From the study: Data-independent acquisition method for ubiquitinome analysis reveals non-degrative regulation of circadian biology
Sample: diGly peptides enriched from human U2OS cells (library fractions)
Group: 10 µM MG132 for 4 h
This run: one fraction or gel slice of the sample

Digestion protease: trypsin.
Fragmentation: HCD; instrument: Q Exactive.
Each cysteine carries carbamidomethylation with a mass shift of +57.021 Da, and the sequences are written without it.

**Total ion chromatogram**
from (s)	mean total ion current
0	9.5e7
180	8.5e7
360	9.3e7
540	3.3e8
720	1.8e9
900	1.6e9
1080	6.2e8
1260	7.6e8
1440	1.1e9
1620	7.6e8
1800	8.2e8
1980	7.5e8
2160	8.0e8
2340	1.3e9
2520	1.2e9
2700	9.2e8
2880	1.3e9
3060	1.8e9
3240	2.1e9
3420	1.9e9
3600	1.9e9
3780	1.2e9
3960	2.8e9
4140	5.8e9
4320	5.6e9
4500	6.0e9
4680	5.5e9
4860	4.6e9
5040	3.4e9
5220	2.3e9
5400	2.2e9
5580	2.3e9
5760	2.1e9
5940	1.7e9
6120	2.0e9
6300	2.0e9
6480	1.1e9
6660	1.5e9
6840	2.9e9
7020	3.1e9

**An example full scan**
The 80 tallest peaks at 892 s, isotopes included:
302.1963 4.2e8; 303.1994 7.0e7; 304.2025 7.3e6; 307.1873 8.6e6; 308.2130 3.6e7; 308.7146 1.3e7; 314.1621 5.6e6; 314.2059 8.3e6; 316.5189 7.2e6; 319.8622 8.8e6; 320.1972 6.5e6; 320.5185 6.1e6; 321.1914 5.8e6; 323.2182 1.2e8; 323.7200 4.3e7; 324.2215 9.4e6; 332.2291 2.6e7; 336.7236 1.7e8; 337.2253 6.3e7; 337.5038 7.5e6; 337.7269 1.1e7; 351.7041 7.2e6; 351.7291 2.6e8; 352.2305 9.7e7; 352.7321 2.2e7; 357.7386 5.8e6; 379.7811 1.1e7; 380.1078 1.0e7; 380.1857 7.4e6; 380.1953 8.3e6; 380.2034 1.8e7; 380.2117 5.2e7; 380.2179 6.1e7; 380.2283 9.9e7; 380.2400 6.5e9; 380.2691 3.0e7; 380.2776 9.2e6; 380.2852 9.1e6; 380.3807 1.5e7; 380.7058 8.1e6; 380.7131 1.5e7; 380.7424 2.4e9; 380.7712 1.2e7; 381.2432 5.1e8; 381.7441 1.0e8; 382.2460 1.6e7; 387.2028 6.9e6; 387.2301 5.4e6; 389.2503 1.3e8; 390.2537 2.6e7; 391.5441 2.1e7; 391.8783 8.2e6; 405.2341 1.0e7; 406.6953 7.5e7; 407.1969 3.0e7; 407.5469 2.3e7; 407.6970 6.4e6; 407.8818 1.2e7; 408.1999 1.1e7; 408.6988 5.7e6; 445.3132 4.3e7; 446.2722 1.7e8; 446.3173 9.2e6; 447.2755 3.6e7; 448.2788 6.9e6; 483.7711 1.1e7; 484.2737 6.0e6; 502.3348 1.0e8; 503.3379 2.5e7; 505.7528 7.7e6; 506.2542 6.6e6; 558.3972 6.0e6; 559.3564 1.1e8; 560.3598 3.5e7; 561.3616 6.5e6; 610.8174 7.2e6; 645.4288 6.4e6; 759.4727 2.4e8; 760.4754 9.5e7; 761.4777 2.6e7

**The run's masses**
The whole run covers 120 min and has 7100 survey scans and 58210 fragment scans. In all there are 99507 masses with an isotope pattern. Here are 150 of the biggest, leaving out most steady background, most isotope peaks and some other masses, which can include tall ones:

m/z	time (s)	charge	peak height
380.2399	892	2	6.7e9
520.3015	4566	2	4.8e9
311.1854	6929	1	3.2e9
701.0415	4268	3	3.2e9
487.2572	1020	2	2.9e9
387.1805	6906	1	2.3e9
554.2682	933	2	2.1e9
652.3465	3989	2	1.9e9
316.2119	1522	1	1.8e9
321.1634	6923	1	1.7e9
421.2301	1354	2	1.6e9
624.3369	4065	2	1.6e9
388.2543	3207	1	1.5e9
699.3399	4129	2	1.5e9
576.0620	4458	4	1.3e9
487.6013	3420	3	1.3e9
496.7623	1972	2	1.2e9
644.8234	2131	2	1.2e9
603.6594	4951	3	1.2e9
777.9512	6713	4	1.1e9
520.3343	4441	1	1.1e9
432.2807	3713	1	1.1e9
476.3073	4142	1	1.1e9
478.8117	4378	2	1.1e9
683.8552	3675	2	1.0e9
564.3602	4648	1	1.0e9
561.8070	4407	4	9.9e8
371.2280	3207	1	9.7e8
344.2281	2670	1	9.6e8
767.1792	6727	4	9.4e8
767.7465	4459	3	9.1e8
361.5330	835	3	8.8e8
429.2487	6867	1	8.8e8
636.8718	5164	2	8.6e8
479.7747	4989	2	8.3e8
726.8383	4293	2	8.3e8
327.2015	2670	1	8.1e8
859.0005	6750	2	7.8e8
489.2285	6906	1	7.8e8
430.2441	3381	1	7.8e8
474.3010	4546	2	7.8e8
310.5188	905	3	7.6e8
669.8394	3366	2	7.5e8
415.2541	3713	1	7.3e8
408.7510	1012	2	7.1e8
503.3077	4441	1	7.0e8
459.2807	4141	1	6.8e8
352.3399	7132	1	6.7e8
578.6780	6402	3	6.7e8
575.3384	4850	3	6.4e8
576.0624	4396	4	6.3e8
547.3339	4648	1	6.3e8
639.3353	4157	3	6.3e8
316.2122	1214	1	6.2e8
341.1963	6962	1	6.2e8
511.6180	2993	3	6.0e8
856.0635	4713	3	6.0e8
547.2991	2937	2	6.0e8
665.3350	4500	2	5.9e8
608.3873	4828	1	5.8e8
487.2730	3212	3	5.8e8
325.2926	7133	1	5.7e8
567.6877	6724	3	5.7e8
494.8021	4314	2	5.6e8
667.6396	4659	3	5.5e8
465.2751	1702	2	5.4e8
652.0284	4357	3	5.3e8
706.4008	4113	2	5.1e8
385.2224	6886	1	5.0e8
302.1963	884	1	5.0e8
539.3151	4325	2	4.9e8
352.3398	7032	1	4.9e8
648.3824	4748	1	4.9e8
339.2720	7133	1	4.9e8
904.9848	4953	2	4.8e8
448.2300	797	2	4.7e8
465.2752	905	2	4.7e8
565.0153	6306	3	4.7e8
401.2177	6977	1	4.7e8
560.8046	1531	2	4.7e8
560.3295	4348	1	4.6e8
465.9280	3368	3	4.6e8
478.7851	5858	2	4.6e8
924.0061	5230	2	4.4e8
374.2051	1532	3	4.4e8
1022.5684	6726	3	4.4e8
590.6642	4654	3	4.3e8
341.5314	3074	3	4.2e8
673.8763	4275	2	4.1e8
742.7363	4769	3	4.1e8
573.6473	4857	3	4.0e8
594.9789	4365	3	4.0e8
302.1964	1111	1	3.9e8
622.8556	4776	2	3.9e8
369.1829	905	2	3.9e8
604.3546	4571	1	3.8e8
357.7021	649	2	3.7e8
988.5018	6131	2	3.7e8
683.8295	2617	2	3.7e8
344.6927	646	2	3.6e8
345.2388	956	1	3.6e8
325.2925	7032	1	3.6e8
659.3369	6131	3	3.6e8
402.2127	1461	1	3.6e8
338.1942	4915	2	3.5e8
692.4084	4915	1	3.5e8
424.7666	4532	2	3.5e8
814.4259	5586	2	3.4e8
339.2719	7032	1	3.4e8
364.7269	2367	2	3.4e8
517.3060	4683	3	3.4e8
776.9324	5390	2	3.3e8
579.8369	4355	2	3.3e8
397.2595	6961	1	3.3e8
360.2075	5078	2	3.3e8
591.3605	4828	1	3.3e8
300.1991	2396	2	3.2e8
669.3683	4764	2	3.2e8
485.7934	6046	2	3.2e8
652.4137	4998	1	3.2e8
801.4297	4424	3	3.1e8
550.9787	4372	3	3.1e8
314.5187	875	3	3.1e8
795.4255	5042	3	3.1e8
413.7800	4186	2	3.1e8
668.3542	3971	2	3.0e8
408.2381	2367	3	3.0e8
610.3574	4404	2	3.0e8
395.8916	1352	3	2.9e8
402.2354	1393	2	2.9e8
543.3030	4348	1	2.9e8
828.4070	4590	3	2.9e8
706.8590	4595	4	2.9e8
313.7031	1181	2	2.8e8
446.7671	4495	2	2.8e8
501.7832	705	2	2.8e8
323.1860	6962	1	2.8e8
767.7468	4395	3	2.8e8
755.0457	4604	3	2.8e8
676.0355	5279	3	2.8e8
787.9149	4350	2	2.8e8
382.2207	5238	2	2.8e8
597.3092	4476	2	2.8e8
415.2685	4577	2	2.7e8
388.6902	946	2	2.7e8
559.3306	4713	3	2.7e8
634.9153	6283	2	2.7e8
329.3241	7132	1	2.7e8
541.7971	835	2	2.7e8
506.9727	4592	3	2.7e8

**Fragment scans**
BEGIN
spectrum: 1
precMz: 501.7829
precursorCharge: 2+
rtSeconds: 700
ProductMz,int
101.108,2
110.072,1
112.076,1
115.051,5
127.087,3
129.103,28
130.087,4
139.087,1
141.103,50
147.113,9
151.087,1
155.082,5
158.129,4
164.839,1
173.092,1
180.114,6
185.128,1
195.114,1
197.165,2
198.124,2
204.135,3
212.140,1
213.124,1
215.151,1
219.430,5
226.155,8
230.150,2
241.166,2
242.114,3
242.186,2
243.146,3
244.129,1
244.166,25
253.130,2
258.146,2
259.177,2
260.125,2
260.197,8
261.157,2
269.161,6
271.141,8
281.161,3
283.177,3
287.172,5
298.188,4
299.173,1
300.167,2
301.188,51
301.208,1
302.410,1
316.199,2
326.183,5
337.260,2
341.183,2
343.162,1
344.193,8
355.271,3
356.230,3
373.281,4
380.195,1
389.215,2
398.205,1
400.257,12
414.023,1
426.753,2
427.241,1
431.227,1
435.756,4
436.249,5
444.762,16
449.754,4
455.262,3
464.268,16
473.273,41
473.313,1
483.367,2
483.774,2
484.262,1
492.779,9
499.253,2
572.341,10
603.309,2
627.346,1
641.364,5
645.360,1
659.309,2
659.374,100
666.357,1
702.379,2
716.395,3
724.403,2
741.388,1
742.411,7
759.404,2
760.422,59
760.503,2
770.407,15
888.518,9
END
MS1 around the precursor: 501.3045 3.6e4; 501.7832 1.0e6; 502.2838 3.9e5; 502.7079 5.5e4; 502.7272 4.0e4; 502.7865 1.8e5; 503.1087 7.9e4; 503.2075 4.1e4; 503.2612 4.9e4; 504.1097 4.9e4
Proposed sequence: K[GG]TSATVGPK
Match confidence: very strong, 99%
Protein: Histone H2AX (H2AX, P16104)
Ions assigned: imm(K) 101.11, int GP-CO 127.09, y1-H2O 129.10, y1-NH3 130.09, y1 147.11, int GP 155.08, int AT 173.09, a1 215.15, y2-H2O 226.16, int TSA-H2O 242.11, y2 244.17, int TVG 258.15, int TSA 260.13, y3-H2O 283.18, y3 301.19, a2 316.20, b2-H2O 326.18, b2 344.19, y4 400.26, b3 431.23, prec-H2O(2+) 492.78, y6 572.34, b5 603.31, y7-H2O 641.36, y7 659.37, b6 702.38, b7-H2O 741.39, y8-H2O 742.41, b7 759.40, y8 760.42

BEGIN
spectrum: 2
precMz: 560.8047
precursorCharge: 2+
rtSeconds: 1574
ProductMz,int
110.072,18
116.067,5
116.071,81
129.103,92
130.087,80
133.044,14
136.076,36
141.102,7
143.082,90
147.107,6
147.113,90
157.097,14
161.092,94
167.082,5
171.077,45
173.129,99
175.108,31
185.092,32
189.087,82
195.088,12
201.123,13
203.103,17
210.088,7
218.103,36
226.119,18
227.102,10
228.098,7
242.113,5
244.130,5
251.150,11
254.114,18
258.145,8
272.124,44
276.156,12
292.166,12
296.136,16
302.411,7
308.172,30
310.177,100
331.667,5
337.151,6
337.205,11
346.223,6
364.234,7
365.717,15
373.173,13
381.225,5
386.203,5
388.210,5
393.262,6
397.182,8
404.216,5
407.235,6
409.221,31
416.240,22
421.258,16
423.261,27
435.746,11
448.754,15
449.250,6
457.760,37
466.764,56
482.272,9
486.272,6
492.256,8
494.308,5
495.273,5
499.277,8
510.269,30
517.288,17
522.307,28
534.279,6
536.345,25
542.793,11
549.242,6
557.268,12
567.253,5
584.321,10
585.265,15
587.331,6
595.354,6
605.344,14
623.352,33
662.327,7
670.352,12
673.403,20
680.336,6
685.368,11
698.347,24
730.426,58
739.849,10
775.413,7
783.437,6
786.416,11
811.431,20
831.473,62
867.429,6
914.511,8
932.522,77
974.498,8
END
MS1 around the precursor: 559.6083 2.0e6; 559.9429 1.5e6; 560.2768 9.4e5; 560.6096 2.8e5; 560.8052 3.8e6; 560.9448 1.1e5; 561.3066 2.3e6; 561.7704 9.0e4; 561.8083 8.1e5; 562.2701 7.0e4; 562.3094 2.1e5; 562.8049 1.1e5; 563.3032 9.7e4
Proposed sequence: STTTGHLIYK
Match confidence: very strong, 99%
Protein: Elongation factor 1-alpha 1 (EEF1A1, P68104) (or a close relative)
Ions assigned: imm(H) 110.07, y1-H2O 129.10, y1-NH3 130.09, imm(Y) 136.08, y1 147.11, a2 161.09, b2-H2O 171.08, int TT-CO 175.11, int TT-H2O 185.09, b2 189.09, int GH 195.09, int TT 203.10, int HL 251.15, b3-H2O 272.12, y2-H2O 292.17, int TGH 296.14, int GHL 308.17, y2 310.18, y5(2+) 337.21, int HLI 364.23, y6(2+) 365.72, b4-H2O 373.17, int TTGH 397.18, y7-H2O(2+) 407.24, int TGHL 409.22, y7(2+) 416.24, int GHLI 421.26, y3 423.26, y8-H2O(2+) 457.76, y8(2+) 466.76, y9(2+) 517.29, y4 536.35, a6 557.27, b6-H2O 567.25, b6 585.27, a7 670.35, y5 673.40, b7-H2O 680.34, b7 698.35, y6 730.43, a8 783.44, b8 811.43, y7 831.47, y8-H2O 914.51, y8 932.52, b9 974.50

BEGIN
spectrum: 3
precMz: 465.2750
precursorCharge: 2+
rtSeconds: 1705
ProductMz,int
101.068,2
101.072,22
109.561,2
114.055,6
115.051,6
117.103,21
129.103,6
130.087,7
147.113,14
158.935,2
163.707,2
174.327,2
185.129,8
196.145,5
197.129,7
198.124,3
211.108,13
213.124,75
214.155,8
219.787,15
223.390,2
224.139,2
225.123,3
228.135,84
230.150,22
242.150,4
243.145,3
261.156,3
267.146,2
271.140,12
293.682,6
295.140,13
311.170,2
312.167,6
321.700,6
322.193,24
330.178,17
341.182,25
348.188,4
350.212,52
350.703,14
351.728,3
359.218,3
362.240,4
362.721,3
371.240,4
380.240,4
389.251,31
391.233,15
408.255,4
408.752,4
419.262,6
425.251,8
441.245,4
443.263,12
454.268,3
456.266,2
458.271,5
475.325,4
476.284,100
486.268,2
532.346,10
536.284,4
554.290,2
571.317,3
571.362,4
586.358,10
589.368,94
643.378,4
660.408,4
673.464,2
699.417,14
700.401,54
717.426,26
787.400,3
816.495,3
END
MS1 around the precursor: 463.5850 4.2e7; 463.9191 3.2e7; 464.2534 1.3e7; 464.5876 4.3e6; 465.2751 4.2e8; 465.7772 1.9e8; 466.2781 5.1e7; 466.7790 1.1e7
Proposed sequence: [Acetyl]-AVQISK[GG]K
Match confidence: very strong, 99%
Protein: Small ribosomal subunit protein uS3 (RPS3, P23396)
Ions assigned: imm(Q) 101.07, b1 114.06, y1-H2O 129.10, y1-NH3 130.09, y1 147.11, a2 185.13, b2 213.12, int QI-CO 214.16, int VQ 228.14, int QI 242.15, int SK[GG]-H2O 312.17, int SK[GG] 330.18, b3 341.18, y5-H2O(2+) 350.21, y5-NH3(2+) 350.70, y5(2+) 359.22, y2-H2O 371.24, y2 389.25, y6(2+) 408.75, int ISK[GG]-H2O 425.25, int ISK[GG] 443.26, b4 454.27, prec-H2O(2+) 456.27, y3-H2O 458.27, y3 476.28, int QISK[GG] 571.32, y4-H2O 571.36, y4 589.37, y5-H2O 699.42, y5-NH3 700.40, y5 717.43, y6 816.50

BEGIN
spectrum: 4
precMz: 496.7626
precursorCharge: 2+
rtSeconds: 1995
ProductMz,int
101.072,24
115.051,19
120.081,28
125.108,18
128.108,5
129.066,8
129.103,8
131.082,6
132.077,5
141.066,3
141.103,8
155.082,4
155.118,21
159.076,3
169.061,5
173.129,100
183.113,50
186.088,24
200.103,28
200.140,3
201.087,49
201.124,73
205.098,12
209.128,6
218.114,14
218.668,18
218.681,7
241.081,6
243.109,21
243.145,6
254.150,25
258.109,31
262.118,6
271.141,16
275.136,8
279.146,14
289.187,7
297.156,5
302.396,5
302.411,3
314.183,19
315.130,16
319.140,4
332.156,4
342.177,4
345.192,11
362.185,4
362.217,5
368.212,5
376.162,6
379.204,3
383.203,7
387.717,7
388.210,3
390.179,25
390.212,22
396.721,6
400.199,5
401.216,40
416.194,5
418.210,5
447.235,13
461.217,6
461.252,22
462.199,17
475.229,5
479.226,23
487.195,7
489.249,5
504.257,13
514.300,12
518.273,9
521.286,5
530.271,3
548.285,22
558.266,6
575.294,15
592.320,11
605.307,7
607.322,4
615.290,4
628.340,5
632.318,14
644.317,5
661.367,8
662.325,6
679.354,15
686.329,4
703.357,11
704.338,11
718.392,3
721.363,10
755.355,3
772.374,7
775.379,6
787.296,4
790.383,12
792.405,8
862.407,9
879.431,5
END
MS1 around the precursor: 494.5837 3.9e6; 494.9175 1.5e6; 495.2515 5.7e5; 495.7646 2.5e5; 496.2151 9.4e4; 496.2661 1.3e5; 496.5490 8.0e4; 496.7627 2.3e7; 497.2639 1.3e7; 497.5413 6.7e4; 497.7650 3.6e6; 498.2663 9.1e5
Proposed sequence: LSAK[GG]FGGQA
Match confidence: very strong, 99%
Protein: Putative protein FAM10A5 (ST13P5, Q8NFI4) (or a close relative)
Ions assigned: imm(Q) 101.07, int GG 115.05, imm(F) 120.08, int SA-CO 131.08, int SA-H2O 141.07, int SA 159.08, a2 173.13, b2-H2O 183.11, int GQ 186.09, y2-H2O 200.10, y2-NH3 201.09, b2 201.12, int FG 205.10, y2 218.11, int GGQ 243.11, b3-H2O 254.15, y3-NH3 258.11, int FGG 262.12, y3 275.14, int AK[GG] 314.18, y4-NH3 315.13, y4 332.16, int K[GG]F-CO 362.22, b7-H2O(2+) 379.20, int SAK[GG]-H2O 383.20, b7(2+) 388.21, int FGGQ 390.18, int K[GG]F 390.21, int SAK[GG] 401.22, int K[GG]FG 447.24, int AK[GG]F 461.25, y5-NH3 462.20, y5 479.23, int K[GG]FGG 504.26, b4 514.30, int AK[GG]FG 518.27, int SAK[GG]F 548.29, b5 661.37, y6-NH3 704.34, b6 718.39, y6 721.36, y7-NH3 775.38, y7 792.41, y8-NH3 862.41, y8 879.43

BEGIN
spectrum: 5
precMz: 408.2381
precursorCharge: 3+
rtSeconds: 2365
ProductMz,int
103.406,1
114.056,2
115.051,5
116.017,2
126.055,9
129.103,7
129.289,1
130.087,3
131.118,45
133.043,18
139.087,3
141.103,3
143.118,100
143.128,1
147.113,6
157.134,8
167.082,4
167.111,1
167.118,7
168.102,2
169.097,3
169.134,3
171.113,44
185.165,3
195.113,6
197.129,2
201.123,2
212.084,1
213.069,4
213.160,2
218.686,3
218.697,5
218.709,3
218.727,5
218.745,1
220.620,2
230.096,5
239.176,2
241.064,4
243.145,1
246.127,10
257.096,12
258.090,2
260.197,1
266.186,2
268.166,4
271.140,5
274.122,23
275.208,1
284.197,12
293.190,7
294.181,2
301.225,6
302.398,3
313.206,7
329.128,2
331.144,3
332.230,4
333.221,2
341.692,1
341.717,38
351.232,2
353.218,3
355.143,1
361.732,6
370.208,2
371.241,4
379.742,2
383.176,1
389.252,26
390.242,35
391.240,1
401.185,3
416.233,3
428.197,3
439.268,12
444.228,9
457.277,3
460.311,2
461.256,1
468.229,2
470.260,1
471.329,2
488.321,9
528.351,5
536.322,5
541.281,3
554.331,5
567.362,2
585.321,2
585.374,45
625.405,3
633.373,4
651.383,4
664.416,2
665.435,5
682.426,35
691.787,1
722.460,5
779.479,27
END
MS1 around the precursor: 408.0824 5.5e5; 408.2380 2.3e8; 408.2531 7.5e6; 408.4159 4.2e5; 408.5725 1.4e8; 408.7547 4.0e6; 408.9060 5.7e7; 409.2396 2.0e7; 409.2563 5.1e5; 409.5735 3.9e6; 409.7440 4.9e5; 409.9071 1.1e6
Proposed sequence: AVLCPPPVK[GG]K
Match confidence: very strong, 99%
Protein: Ras-related C3 botulinum toxin substrate 1 (RAC1, P63000) (or a close relative)
Ions assigned: y1-H2O 129.10, y1-NH3 130.09, imm(C(cam)) 133.04, a2 143.12, y1 147.11, int PP-CO 167.12, int PV-CO 169.13, b2 171.11, int VL-CO 185.17, int PP 195.11, int PV 197.13, int VL 213.16, int CP-CO 230.10, int LC-CO 246.13, int CP 258.09, b3-H2O 266.19, int LC 274.12, b3 284.20, y4(2+) 293.19, int PPV 294.18, y5(2+) 341.72, int CPP 355.14, y2-H2O 371.24, y2 389.25, y6(2+) 390.24, a4 416.23, int PVK[GG] 439.27, b4 444.23, int LCPP 468.23, y7(2+) 470.26, y3 488.32, int PPVK[GG] 536.32, b5 541.28, y4-H2O 567.36, y4 585.37, int PPPVK[GG] 633.37, y5 682.43, y6 779.48

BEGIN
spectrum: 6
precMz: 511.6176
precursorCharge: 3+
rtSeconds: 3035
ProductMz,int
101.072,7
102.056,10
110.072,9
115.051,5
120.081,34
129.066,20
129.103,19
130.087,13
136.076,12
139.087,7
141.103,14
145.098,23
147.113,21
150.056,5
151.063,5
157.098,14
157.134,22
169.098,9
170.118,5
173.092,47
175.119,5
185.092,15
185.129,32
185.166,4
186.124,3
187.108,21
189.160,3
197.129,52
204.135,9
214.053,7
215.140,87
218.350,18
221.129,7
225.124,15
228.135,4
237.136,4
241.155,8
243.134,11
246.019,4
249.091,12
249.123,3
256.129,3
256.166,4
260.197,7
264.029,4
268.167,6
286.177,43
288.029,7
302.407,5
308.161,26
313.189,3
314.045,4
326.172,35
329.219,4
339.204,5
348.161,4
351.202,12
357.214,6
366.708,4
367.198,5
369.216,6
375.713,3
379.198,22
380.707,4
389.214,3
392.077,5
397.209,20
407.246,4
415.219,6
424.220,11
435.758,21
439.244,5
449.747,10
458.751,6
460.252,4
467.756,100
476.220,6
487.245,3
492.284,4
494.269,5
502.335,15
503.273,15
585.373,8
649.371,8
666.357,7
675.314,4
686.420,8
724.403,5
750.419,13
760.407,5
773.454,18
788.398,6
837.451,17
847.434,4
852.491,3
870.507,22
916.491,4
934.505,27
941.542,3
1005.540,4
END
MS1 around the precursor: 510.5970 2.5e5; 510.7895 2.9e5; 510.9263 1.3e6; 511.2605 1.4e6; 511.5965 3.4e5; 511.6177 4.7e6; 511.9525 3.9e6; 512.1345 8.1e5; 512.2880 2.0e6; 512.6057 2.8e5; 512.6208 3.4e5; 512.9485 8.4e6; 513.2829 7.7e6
Proposed sequence: EITALAPSTM[Oxidation]K[GG]IK
Match confidence: very strong, 99%
Protein: Actin, cytoplasmic 2 (ACTG1, P63261) (or a close relative)
Ions assigned: a1 102.06, y1-H2O 129.10, y1-NH3 130.09, y1 147.11, a2 215.14, b2-H2O 225.12, b2 243.13, int APS 256.13, int ALA 256.17, y2 260.20, int ITA-H2O 268.17, int ITA 286.18, b3-H2O 326.17, int TALA 357.21, y5-H2O(2+) 366.71, y5-NH3(2+) 367.20, int LAPS 369.22, y5(2+) 375.71, b4-H2O 397.21, b4 415.22, y7-CH4SO(2+) 435.76, y7-H2O(2+) 458.75, y7(2+) 467.76, y8-H2O(2+) 494.27, y3 502.34, y8(2+) 503.27, y4-CH4SO 585.37, y4 649.37, int PSTM[Oxidation]K[GG] 675.31, y5-CH4SO 686.42, y5 750.42, y6-CH4SO 773.45, int PSTM[Oxidation]K[GG]I 788.40, y6 837.45, y7-CH4SO 870.51, y7-H2O 916.49, y7 934.51, y8-CH4SO 941.54, y8 1005.54

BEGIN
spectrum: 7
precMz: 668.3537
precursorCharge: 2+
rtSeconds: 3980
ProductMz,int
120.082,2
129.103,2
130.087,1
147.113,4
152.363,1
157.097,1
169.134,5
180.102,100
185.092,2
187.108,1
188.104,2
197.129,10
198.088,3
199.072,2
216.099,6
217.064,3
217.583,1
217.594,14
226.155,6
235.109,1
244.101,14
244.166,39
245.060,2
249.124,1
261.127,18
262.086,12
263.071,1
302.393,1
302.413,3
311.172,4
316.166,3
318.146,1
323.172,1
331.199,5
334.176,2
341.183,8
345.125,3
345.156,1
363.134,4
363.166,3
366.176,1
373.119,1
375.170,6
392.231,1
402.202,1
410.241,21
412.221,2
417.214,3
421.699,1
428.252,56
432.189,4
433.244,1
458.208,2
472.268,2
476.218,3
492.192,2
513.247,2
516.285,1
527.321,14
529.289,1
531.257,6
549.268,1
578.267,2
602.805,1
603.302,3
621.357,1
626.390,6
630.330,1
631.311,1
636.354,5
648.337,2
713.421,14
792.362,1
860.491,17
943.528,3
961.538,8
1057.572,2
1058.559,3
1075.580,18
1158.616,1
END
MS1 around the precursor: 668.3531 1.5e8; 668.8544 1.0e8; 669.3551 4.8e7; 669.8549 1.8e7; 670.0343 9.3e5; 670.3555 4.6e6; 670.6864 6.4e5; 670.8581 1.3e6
Proposed sequence: IM[Oxidation]NTFSVVPSPK
Match confidence: very strong, 99%
Protein: Tubulin beta chain (TUBB, P07437) (or a close relative)
Ions assigned: imm(F) 120.08, y1-H2O 129.10, y1-NH3 130.09, y1 147.11, int PS-CO 157.10, int PS 185.09, int SV 187.11, int NT-CO 188.10, b2-CH4SO 197.13, int NT-H2O 198.09, int NT 216.10, y2-H2O 226.16, int FS 235.11, y2 244.17, int TF 249.12, b2 261.13, int M[Oxidation]N 262.09, b3-CH4SO 311.17, int FSV-H2O 316.17, y3 331.20, int FSV 334.18, int M[Oxidation]NT-H2O 345.13, int NTF-H2O 345.16, int M[Oxidation]NT 363.13, int NTF 363.17, b3 375.17, y4-H2O 410.24, b4-CH4SO 412.22, y4 428.25, int FSVV 433.24, b4-H2O 458.21, y9-H2O(2+) 472.27, b4 476.22, y5 527.32, y10-H2O(2+) 529.29, y11-H2O(2+) 602.81, y11-NH3(2+) 603.30, y6 626.39, prec-CH4SO(2+) 636.35, y7 713.42, b7-NH3 792.36, y8 860.49, y9-H2O 943.53, y9 961.54, y10-H2O 1057.57, y10-NH3 1058.56, y10 1075.58, y11-CH4SO 1158.62

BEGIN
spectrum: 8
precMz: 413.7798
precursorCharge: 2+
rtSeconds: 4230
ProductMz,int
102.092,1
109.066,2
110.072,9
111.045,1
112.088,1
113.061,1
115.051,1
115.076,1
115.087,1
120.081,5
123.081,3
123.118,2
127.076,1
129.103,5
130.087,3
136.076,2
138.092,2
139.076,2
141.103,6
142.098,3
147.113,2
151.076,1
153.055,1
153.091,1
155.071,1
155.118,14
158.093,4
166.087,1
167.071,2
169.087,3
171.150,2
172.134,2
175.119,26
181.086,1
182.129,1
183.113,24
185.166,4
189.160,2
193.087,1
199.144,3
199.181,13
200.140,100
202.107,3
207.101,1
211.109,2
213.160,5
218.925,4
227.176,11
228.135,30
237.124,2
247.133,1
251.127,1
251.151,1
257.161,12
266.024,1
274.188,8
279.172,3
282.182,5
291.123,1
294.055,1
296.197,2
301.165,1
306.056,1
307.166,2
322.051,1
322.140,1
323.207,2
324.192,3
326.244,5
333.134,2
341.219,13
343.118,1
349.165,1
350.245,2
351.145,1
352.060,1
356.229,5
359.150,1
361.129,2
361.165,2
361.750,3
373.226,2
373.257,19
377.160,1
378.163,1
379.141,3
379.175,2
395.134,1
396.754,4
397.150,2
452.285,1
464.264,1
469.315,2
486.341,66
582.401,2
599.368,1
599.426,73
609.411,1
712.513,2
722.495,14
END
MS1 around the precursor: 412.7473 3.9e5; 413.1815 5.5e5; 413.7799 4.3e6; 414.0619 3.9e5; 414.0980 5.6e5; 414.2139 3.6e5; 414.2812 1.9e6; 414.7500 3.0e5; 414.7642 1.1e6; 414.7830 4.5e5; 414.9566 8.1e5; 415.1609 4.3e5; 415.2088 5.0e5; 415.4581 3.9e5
Proposed sequence: NLILVVR
Match confidence: very strong, 99%
Protein: Clathrin heavy chain 1 (CLTC, Q00610)
Ions assigned: imm(R-NH3) 112.09, y1-NH3 158.09, int VV-CO 171.15, y1 175.12, int LV-CO 185.17, int VV 199.14, int LI-CO 199.18, a2 200.14, b2-NH3 211.11, int LV 213.16, int LI 227.18, b2 228.14, y2-NH3 257.16, y2 274.19, b3-H2O 323.21, b3-NH3 324.19, int ILV 326.24, b3 341.22, y3-NH3 356.23, y3 373.26, y4-NH3 469.32, y4 486.34, y5-NH3 582.40, y5 599.43, y6 712.51

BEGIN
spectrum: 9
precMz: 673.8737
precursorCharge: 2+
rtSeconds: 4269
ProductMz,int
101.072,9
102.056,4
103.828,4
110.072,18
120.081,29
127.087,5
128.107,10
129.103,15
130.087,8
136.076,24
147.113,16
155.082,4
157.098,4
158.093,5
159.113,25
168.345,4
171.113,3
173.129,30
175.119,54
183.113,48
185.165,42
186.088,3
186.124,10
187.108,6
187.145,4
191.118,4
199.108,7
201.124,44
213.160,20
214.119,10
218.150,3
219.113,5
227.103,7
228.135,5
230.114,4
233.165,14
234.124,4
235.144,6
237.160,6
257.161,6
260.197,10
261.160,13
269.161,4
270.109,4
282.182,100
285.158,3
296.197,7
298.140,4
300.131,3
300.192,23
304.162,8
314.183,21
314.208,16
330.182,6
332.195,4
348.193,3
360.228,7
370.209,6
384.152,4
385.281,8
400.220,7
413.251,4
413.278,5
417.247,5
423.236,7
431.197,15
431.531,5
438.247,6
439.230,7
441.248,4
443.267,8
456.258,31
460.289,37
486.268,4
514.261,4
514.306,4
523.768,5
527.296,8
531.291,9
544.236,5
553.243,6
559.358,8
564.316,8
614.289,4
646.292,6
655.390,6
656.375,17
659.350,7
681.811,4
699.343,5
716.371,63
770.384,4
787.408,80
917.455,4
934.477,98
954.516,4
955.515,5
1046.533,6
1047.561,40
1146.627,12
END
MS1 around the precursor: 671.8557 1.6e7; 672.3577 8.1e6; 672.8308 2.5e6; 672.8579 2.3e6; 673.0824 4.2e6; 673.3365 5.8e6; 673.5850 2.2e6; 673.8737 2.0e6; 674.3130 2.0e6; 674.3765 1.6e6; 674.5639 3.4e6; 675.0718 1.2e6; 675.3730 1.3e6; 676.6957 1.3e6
Proposed sequence: VTVLFAGQNIER
Match confidence: very strong, 99%
Protein: Filamin-C (FLNC, Q14315)
Ions assigned: imm(Q) 101.07, imm(E) 102.06, imm(F) 120.08, y1-NH3 158.09, a2 173.13, y1 175.12, b2-H2O 183.11, int VL-CO 185.17, int GQ 186.09, int FA-CO 191.12, b2 201.12, int VL 213.16, int FA 219.11, int NI 228.14, int LF-CO 233.17, int LF 261.16, b3-H2O 282.18, int TVL-H2O 296.20, int GQN 300.13, b3 300.19, y2 304.16, int TVL 314.21, int LFA 332.20, int VLF 360.23, a4 385.28, y3-NH3 400.22, b4 413.28, y3 417.25, y4-NH3 514.26, y4 531.29, y5 659.35, y6-NH3 699.34, y6 716.37, y7-NH3 770.38, y7 787.41, y8-NH3 917.46, y8 934.48, y9 1047.56, y10 1146.63

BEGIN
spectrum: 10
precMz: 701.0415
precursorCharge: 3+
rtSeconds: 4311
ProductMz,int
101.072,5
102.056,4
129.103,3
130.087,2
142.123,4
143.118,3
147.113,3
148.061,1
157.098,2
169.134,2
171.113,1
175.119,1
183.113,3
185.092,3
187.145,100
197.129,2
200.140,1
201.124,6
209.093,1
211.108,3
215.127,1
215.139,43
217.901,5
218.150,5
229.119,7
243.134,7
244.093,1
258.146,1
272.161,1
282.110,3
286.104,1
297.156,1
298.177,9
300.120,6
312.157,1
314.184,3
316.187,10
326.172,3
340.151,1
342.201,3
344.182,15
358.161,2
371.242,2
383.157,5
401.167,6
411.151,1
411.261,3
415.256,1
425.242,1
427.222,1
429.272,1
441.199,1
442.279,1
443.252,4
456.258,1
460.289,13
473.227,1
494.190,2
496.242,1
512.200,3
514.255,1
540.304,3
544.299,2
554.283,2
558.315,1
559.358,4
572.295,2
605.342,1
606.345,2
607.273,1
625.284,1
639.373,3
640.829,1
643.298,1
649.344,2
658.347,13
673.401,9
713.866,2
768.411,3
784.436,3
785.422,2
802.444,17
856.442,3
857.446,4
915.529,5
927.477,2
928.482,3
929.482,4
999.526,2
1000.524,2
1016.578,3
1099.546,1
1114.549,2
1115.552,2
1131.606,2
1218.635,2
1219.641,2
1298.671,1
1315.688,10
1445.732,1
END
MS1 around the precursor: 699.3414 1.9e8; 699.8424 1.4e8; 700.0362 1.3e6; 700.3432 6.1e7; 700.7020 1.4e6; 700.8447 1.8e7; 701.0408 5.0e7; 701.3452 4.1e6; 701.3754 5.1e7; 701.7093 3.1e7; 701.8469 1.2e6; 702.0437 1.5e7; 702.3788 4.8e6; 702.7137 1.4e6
Proposed sequence: TITLEVEPSDTIENVK[GG]AK
Match confidence: very strong, 99%
Protein: Polyubiquitin-C (UBC, P0CG48) (or a close relative)
Ions assigned: imm(E) 102.06, y1-H2O 129.10, y1-NH3 130.09, y1 147.11, int PS-CO 157.10, int PS 185.09, a2 187.15, b2-H2O 197.13, y2-H2O 200.14, y2-NH3 201.12, int EV-H2O 211.11, b2 215.14, y2 218.15, int EV 229.12, int LE 243.13, int EN 244.09, int PSD-H2O 282.11, b3-H2O 298.18, int PSD 300.12, int K[GG]A 314.18, b3 316.19, int VEP 326.17, int EVE-H2O 340.15, int LEV 342.20, int TLE 344.18, int EVE 358.16, int PSDT 401.17, b4-H2O 411.26, b4 429.27, y3-H2O 442.28, int TLEV 443.25, int NVK[GG] 456.26, y3 460.29, int PSDTI 514.26, b5-H2O 540.30, b5 558.32, y4 559.36, b6-H2O 639.37, int PSDTIE 643.30, y11-H2O(2+) 649.34, y11(2+) 658.35, y5 673.40, y12-H2O(2+) 713.87, b7-H2O 768.41, y6-H2O 784.44, y6-NH3 785.42, y6 802.44, y7 915.53, y8 1016.58, y9 1131.61, y10 1218.64, y10+i 1219.64, y11-NH3 1298.67, y11 1315.69

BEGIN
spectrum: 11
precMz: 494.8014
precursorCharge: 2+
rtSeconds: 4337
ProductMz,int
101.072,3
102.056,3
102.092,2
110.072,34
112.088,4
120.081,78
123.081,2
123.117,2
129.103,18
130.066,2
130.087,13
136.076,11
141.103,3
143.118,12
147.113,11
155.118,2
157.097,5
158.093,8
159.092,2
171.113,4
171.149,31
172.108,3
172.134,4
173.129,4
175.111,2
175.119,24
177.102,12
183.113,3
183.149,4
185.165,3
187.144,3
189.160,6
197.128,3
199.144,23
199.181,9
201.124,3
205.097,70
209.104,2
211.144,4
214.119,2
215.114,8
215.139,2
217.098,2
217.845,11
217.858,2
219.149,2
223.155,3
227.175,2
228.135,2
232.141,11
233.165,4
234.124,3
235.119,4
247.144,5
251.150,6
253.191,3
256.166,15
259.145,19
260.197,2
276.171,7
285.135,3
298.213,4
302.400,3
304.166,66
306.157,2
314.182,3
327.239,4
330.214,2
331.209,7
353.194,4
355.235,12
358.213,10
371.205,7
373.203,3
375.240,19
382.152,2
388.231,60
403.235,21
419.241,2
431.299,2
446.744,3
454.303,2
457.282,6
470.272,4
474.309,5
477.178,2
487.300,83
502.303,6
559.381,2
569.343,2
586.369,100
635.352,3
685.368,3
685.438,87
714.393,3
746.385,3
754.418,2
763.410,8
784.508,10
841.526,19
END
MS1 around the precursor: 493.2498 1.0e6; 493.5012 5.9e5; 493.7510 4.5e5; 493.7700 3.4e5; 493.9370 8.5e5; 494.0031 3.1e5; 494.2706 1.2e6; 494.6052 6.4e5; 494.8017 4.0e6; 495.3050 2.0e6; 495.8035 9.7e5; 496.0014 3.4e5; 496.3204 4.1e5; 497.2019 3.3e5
Proposed sequence: FGVVVVGVGR
Match confidence: very strong, 99%
Protein: Biliverdin reductase A (BLVRA, P53004)
Ions assigned: imm(R-NH3) 112.09, imm(F) 120.08, int GV-CO 129.10, int GV 157.10, y1-NH3 158.09, int VV-CO 171.15, y1 175.12, a2 177.10, int VV 199.14, b2 205.10, int GVG 214.12, y2-NH3 215.11, y2 232.14, int GVV 256.17, a3 276.17, int VVV 298.21, b3 304.17, y3-NH3 314.18, y3 331.21, int GVVV 355.24, y4-NH3 371.21, a4 375.24, y4 388.23, b4 403.24, y5-NH3 470.27, a5 474.31, y5 487.30, b5 502.30, y6-NH3 569.34, y6 586.37, y7 685.44, y8 784.51, y9 841.53

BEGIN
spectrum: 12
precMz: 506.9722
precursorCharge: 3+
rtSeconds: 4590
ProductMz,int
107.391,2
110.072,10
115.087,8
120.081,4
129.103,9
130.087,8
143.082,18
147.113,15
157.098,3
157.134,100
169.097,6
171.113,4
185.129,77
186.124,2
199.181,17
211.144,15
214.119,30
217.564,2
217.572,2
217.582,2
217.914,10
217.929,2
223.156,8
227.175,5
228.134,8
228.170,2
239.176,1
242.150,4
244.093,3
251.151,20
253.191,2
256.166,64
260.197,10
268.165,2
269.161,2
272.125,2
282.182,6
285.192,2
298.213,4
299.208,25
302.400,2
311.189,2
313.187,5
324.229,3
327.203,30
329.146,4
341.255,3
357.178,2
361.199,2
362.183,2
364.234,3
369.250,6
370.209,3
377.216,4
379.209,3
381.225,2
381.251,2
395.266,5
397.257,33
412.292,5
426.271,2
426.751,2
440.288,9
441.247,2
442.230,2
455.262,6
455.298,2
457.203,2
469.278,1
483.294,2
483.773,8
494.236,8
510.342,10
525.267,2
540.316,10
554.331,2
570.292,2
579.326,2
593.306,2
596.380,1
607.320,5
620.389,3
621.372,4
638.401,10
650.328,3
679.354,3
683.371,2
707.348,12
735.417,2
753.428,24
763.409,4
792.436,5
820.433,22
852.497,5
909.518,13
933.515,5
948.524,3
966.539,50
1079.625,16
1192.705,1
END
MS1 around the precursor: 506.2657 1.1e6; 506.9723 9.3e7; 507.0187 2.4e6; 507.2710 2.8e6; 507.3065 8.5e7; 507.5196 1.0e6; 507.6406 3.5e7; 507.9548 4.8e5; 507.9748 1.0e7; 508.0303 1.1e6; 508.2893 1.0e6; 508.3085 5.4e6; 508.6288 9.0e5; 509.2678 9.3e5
Proposed sequence: LAAAILGGVDQIHIK
Match confidence: very strong, 99%
Protein: rRNA 2'-O-methyltransferase fibrillarin (FBL, P22087) (or a close relative)
Ions assigned: imm(H) 110.07, int AA-CO 115.09, y1-H2O 129.10, y1-NH3 130.09, int AA 143.08, y1 147.11, int GV 157.10, a2 157.13, int LG 171.11, b2 185.13, int IL-CO 199.18, int AAA 214.12, int IH-CO 223.16, int IL 227.18, int LGG 228.13, a3 228.17, int QI 242.15, int DQ 244.09, int IH 251.15, b3 256.17, y2 260.20, int GVD 272.13, int AIL 298.21, a4 299.21, y5-NH3(2+) 311.19, b4 327.20, int GGVD 329.15, int DQI 357.18, int IHI 364.23, int AAIL 369.25, y6(2+) 377.22, int QIH 379.21, y3 397.26, a5 412.29, y7(2+) 426.75, b5 440.29, y8(2+) 455.26, y14(3+) 469.28, y9(2+) 483.77, int DQIH 494.24, y4 510.34, y10(2+) 540.32, y5-NH3 621.37, y5 638.40, y6-H2O 735.42, y6 753.43, y7 852.50, y8 909.52, y9-H2O 948.52, y9 966.54, y10 1079.63, y11 1192.71

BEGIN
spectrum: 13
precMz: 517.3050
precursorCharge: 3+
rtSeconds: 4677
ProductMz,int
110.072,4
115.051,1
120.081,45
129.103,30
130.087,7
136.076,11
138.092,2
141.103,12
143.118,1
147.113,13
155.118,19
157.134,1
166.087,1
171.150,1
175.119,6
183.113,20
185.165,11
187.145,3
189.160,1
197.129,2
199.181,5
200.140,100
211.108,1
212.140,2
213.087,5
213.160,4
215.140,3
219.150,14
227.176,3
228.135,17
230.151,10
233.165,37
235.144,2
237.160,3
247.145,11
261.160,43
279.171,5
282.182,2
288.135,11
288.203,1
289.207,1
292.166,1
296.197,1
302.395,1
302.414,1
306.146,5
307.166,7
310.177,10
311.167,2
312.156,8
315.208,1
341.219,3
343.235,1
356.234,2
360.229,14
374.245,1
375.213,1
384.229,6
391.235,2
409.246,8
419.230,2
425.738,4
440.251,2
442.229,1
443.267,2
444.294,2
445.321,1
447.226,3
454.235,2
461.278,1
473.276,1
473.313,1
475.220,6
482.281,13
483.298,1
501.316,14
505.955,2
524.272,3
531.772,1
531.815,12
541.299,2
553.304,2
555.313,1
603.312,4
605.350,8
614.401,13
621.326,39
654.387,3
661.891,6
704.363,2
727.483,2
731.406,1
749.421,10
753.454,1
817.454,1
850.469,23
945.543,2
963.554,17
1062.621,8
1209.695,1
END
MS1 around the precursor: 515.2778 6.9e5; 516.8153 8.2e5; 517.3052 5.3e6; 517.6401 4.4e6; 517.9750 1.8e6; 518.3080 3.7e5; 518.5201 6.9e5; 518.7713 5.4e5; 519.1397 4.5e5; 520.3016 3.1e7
Proposed sequence: NILFVITKPDVYK
Match confidence: very strong, 99%
Protein: Nascent polypeptide-associated complex subunit alpha (NACA, Q13765) (or a close relative)
Ions assigned: imm(F) 120.08, y1-H2O 129.10, y1-NH3 130.09, imm(Y) 136.08, y1 147.11, int VI-CO 185.17, int IT-CO 187.15, int IT-H2O 197.13, int IL-CO 199.18, a2 200.14, b2-NH3 211.11, int TK-H2O 212.14, int PD 213.09, int VI 213.16, int IT 215.14, int FV-CO 219.15, int IL 227.18, b2 228.14, int TK 230.15, int LF-CO 233.17, int FV 247.15, int LF 261.16, y2-H2O 292.17, y2 310.18, y5(2+) 311.17, int PDV 312.16, b3 341.22, int ITK 343.24, int LFV 360.23, int ILF 374.25, y6(2+) 375.21, y3-H2O 391.24, y3 409.25, y7(2+) 425.74, int KPDV 440.25, int TKPD 442.23, int FVIT 461.28, y8-H2O(2+) 473.28, int ILFV 473.31, int PDVY 475.22, y8(2+) 482.28, y4 524.27, y9(2+) 531.82, y5-H2O 603.31, y10(2+) 605.35, y5 621.33, y11(2+) 661.89, y6-H2O 731.41, y6 749.42, y7 850.47, y8-H2O 945.54, y8 963.55, y9 1062.62, y10 1209.70

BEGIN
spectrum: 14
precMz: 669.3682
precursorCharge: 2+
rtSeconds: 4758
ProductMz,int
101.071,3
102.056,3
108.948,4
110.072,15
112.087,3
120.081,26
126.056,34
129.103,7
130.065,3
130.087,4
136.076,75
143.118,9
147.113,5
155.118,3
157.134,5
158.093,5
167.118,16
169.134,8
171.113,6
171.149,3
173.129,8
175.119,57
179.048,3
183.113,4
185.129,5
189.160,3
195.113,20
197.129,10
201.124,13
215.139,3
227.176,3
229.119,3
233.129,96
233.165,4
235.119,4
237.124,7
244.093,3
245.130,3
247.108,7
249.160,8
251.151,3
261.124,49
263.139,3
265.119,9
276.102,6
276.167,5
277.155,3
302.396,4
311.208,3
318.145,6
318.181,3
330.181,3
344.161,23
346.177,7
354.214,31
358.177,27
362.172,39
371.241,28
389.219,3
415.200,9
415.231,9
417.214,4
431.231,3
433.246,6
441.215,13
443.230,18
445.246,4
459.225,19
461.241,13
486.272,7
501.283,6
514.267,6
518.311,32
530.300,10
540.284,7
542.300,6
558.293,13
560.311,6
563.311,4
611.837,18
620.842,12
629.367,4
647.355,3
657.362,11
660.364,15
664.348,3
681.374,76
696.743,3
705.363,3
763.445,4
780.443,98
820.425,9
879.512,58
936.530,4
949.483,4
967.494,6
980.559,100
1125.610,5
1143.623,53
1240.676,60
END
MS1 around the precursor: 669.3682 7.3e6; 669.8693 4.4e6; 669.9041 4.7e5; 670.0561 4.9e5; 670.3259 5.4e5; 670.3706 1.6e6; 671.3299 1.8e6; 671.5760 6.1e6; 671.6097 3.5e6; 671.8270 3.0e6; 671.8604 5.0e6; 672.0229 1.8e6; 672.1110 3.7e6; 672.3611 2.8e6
Proposed sequence: PPYTVVYFPVR
Match confidence: very strong, 99%
Protein: Glutathione S-transferase P (GSTP1, P09211)
Ions assigned: imm(R-NH3) 112.09, imm(F) 120.08, imm(Y) 136.08, y1-NH3 158.09, a2 167.12, int PV-CO 169.13, int TV-CO 173.13, y1 175.12, int TV-H2O 183.11, b2 195.11, int PV 197.13, int TV 201.12, int PY-CO 233.13, int YT-CO 237.12, int FP 245.13, int YT-H2O 247.11, int PY 261.12, int VY 263.14, int YT 265.12, a3 330.18, int PYT-H2O 344.16, y3-NH3 354.21, b3 358.18, int PYT 362.17, y3 371.24, a4 431.23, b4-H2O 441.22, b4 459.23, int PYTV 461.24, y4-NH3 501.28, y4 518.31, a5 530.30, b5-H2O 540.28, b5 558.29, int PYTVV 560.31, y9-H2O(2+) 563.31, y10-H2O(2+) 611.84, y10(2+) 620.84, a6 629.37, b6 657.36, prec-H2O(2+) 660.36, y5-NH3 664.35, y5 681.37, y6 780.44, b7 820.43, y7 879.51, b8-H2O 949.48, b8 967.49, y8 980.56, y9-H2O 1125.61, y9 1143.62, y10 1240.68

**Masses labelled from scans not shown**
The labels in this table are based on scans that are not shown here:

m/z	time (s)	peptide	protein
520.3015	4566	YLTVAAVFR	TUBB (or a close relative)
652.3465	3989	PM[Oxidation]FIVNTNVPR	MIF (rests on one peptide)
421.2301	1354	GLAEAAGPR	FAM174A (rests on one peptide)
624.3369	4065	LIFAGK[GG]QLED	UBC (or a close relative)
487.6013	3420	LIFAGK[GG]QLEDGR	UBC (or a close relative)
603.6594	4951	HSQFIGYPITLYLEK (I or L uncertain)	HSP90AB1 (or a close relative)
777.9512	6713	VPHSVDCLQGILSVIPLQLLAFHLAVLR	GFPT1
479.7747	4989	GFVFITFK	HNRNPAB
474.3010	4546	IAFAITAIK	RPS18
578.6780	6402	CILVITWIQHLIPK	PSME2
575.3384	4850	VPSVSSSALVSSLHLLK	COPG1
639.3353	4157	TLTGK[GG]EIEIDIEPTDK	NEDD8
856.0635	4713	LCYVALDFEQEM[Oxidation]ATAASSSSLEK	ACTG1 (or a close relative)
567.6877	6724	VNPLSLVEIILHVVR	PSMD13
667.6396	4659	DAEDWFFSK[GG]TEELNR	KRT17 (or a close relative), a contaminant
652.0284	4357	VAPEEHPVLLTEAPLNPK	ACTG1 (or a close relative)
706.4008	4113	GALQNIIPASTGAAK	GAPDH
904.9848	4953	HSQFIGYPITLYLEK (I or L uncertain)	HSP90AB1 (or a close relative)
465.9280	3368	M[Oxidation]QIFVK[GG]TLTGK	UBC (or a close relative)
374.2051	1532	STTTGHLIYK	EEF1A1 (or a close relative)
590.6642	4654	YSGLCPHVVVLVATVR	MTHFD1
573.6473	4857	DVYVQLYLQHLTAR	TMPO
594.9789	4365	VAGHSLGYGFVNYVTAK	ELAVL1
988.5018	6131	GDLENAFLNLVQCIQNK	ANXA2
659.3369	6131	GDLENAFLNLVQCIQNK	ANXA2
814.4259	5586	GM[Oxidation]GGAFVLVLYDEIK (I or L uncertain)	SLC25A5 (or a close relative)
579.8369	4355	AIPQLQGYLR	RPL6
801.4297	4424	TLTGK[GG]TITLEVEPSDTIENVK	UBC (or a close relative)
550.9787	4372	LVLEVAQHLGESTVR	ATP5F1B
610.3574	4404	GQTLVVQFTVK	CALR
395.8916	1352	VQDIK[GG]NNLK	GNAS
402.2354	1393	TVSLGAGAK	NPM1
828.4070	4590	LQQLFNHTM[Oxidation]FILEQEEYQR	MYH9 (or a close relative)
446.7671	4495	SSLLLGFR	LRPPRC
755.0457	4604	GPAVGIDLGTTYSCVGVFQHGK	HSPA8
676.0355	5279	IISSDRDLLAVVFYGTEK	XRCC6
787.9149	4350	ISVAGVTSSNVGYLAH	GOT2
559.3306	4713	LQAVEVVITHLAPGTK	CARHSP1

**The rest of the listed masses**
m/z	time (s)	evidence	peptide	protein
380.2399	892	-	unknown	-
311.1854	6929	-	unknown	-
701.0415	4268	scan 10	TITLEVEPSDTIENVK[GG]AK	UBC (or a close relative)
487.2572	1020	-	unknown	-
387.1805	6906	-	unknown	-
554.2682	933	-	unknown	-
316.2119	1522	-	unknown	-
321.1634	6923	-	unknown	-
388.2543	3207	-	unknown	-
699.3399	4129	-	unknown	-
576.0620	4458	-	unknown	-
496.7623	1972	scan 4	LSAK[GG]FGGQA	ST13P5 (or a close relative)
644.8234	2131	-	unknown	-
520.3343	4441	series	likely a PEG-type polymer or detergent, in a series with steps of C2H4O	-
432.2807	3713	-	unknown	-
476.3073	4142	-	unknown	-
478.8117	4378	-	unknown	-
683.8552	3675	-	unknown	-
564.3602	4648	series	likely a PEG-type polymer or detergent, in a series with steps of C2H4O	-
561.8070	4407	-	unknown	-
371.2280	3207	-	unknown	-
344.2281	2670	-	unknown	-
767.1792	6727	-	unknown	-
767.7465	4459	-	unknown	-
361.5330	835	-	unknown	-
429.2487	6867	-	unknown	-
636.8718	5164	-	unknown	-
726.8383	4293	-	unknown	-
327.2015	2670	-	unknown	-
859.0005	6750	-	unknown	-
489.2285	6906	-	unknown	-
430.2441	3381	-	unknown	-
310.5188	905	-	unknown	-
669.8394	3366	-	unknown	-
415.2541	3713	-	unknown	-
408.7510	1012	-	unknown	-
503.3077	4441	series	likely a PEG-type polymer or detergent, in a series with steps of C2H4O	-
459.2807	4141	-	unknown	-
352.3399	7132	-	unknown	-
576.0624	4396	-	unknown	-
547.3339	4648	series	likely a PEG-type polymer or detergent, in a series with steps of C2H4O	-
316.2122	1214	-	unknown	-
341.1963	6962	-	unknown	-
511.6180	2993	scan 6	EITALAPSTM[Oxidation]K[GG]IK	ACTG1 (or a close relative)
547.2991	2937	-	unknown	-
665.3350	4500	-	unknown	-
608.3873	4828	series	likely a PEG-type polymer or detergent, in a series with steps of C2H4O	-
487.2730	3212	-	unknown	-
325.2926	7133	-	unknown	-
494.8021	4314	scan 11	FGVVVVGVGR	BLVRA
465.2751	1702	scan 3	[Acetyl]-AVQISK[GG]K	RPS3
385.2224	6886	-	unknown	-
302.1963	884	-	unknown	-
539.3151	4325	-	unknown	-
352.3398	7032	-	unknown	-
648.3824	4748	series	likely a PEG-type polymer or detergent, in a series with steps of C2H4O	-
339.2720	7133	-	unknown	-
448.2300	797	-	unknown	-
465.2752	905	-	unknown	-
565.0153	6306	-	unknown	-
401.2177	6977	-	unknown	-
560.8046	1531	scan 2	STTTGHLIYK	EEF1A1 (or a close relative)
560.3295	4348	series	likely a PEG-type polymer or detergent, in a series with steps of C2H4O	-
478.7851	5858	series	likely a PEG-type polymer or detergent, in a series with steps of C2H4O	-
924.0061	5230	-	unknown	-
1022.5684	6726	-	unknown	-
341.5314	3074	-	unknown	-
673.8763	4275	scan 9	VTVLFAGQNIER	FLNC
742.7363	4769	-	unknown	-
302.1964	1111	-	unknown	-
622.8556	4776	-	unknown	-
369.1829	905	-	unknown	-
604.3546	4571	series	likely a PEG-type polymer or detergent, in a series with steps of C2H4O	-
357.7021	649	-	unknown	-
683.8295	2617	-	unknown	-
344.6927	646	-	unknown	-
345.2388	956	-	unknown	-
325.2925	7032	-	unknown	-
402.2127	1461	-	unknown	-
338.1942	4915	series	likely a PEG-type polymer or detergent, in a series with steps of C2H4O	-
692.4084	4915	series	likely a PEG-type polymer or detergent, in a series with steps of C2H4O	-
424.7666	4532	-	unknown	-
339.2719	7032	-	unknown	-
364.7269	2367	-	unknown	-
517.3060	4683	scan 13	NILFVITKPDVYK	NACA (or a close relative)
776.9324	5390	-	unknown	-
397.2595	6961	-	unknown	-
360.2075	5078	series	likely a PEG-type polymer or detergent, in a series with steps of C2H4O	-
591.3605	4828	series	likely a PEG-type polymer or detergent, in a series with steps of C2H4O	-
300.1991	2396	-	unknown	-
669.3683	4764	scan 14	PPYTVVYFPVR	GSTP1
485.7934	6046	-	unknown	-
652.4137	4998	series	likely a PEG-type polymer or detergent, in a series with steps of C2H4O	-
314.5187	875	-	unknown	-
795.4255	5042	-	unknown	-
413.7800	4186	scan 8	NLILVVR	CLTC
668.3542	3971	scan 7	IM[Oxidation]NTFSVVPSPK	TUBB (or a close relative)
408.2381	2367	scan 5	AVLCPPPVK[GG]K	RAC1 (or a close relative)
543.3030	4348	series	likely a PEG-type polymer or detergent, in a series with steps of C2H4O	-
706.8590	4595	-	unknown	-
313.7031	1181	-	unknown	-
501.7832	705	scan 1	K[GG]TSATVGPK	H2AX
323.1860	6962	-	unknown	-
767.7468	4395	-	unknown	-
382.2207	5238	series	likely a PEG-type polymer or detergent, in a series with steps of C2H4O	-
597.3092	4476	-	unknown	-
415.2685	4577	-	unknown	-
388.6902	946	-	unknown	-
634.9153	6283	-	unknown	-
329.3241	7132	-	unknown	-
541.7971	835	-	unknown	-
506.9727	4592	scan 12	LAAAILGGVDQIHIK	FBL (or a close relative)

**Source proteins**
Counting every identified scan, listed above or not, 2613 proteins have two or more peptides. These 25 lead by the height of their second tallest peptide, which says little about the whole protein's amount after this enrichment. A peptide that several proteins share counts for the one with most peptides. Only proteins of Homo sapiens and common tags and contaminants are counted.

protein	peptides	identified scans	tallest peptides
Polyubiquitin-C (UBC, P0CG48) (or a close relative)	25	174	3.2e9 1.6e9 1.3e9
Actin, cytoplasmic 2 (ACTG1, P63261)	35	215	6.0e8 6.0e8 5.3e8
Alpha-actinin-1 (ACTN1, P12814)	20	48	4.6e8 4.4e8 2.1e7
Tubulin beta chain (TUBB, P07437)	19	114	4.8e9 3.0e8 7.6e7
Guanine nucleotide-binding protein G(s) subunit alpha isoforms short (GNAS, P63092)	6	10	2.9e8 2.5e8 1.8e8
Neutral alpha-glucosidase AB (GANAB, Q14697)	11	23	2.7e8 2.4e8 6.6e7
Large ribosomal subunit protein uL11 (RPL12, P30050)	6	12	2.1e8 2.1e8 2.7e7
Filamin-C (FLNC, Q14315)	31	83	4.1e8 1.9e8 7.2e7
Heat shock cognate 71 kDa protein (HSPA8, P11142)	13	21	2.8e8 1.9e8 3.2e7
Elongation factor 1-alpha 1 (EEF1A1, P68104) (or a close relative)	28	185	4.7e8 1.8e8 9.9e7
Phorbol-12-myristate-13-acetate-induced protein 1 (PMAIP1, Q13794)	2	5	2.4e8 1.8e8
Superoxide dismutase [Cu-Zn] (SOD1, P00441)	6	35	2.3e8 1.5e8 4.5e6
Heterogeneous nuclear ribonucleoprotein K (HNRNPK, P61978)	10	24	2.2e8 1.4e8 1.2e7
Ubiquitin-protein ligase E3A (UBE3A, Q05086)	12	21	1.4e8 1.4e8 3.2e7
Glyceraldehyde-3-phosphate dehydrogenase (GAPDH, P04406)	18	175	5.1e8 1.3e8 5.5e7
Annexin A2 (ANXA2, P07355)	21	42	3.7e8 1.3e8 1.2e8
Ubiquitin-conjugating enzyme E2 L3 (UBE2L3, P68036)	6	30	1.8e8 1.3e8 2.4e7
Interleukin-18 (IL18, Q14116)	4	20	1.3e8 1.2e8 3.0e7
Chloride intracellular channel protein 1 (CLIC1, O00299)	5	15	1.7e8 1.1e8 4.0e7
Small ribosomal subunit protein RACK1 (RACK1, P63244)	9	12	1.7e8 9.6e7 4.9e6
Thioredoxin-dependent peroxide reductase, mitochondrial (PRDX3, P30048)	4	106	2.7e8 9.4e7 2.5e7
Glutamine--tRNA ligase (QARS1, P47897)	12	17	1.5e8 9.3e7 2.6e7
Transmembrane emp24 domain-containing protein 9 (TMED9, Q9BVK6)	2	4	9.5e7 9.1e7
Heterogeneous nuclear ribonucleoprotein Q (SYNCRIP, O60506)	4	9	1.4e8 8.8e7 2.8e7
DNA-dependent protein kinase catalytic subunit (PRKDC, P78527)	48	81	1.9e8 8.6e7 6.8e7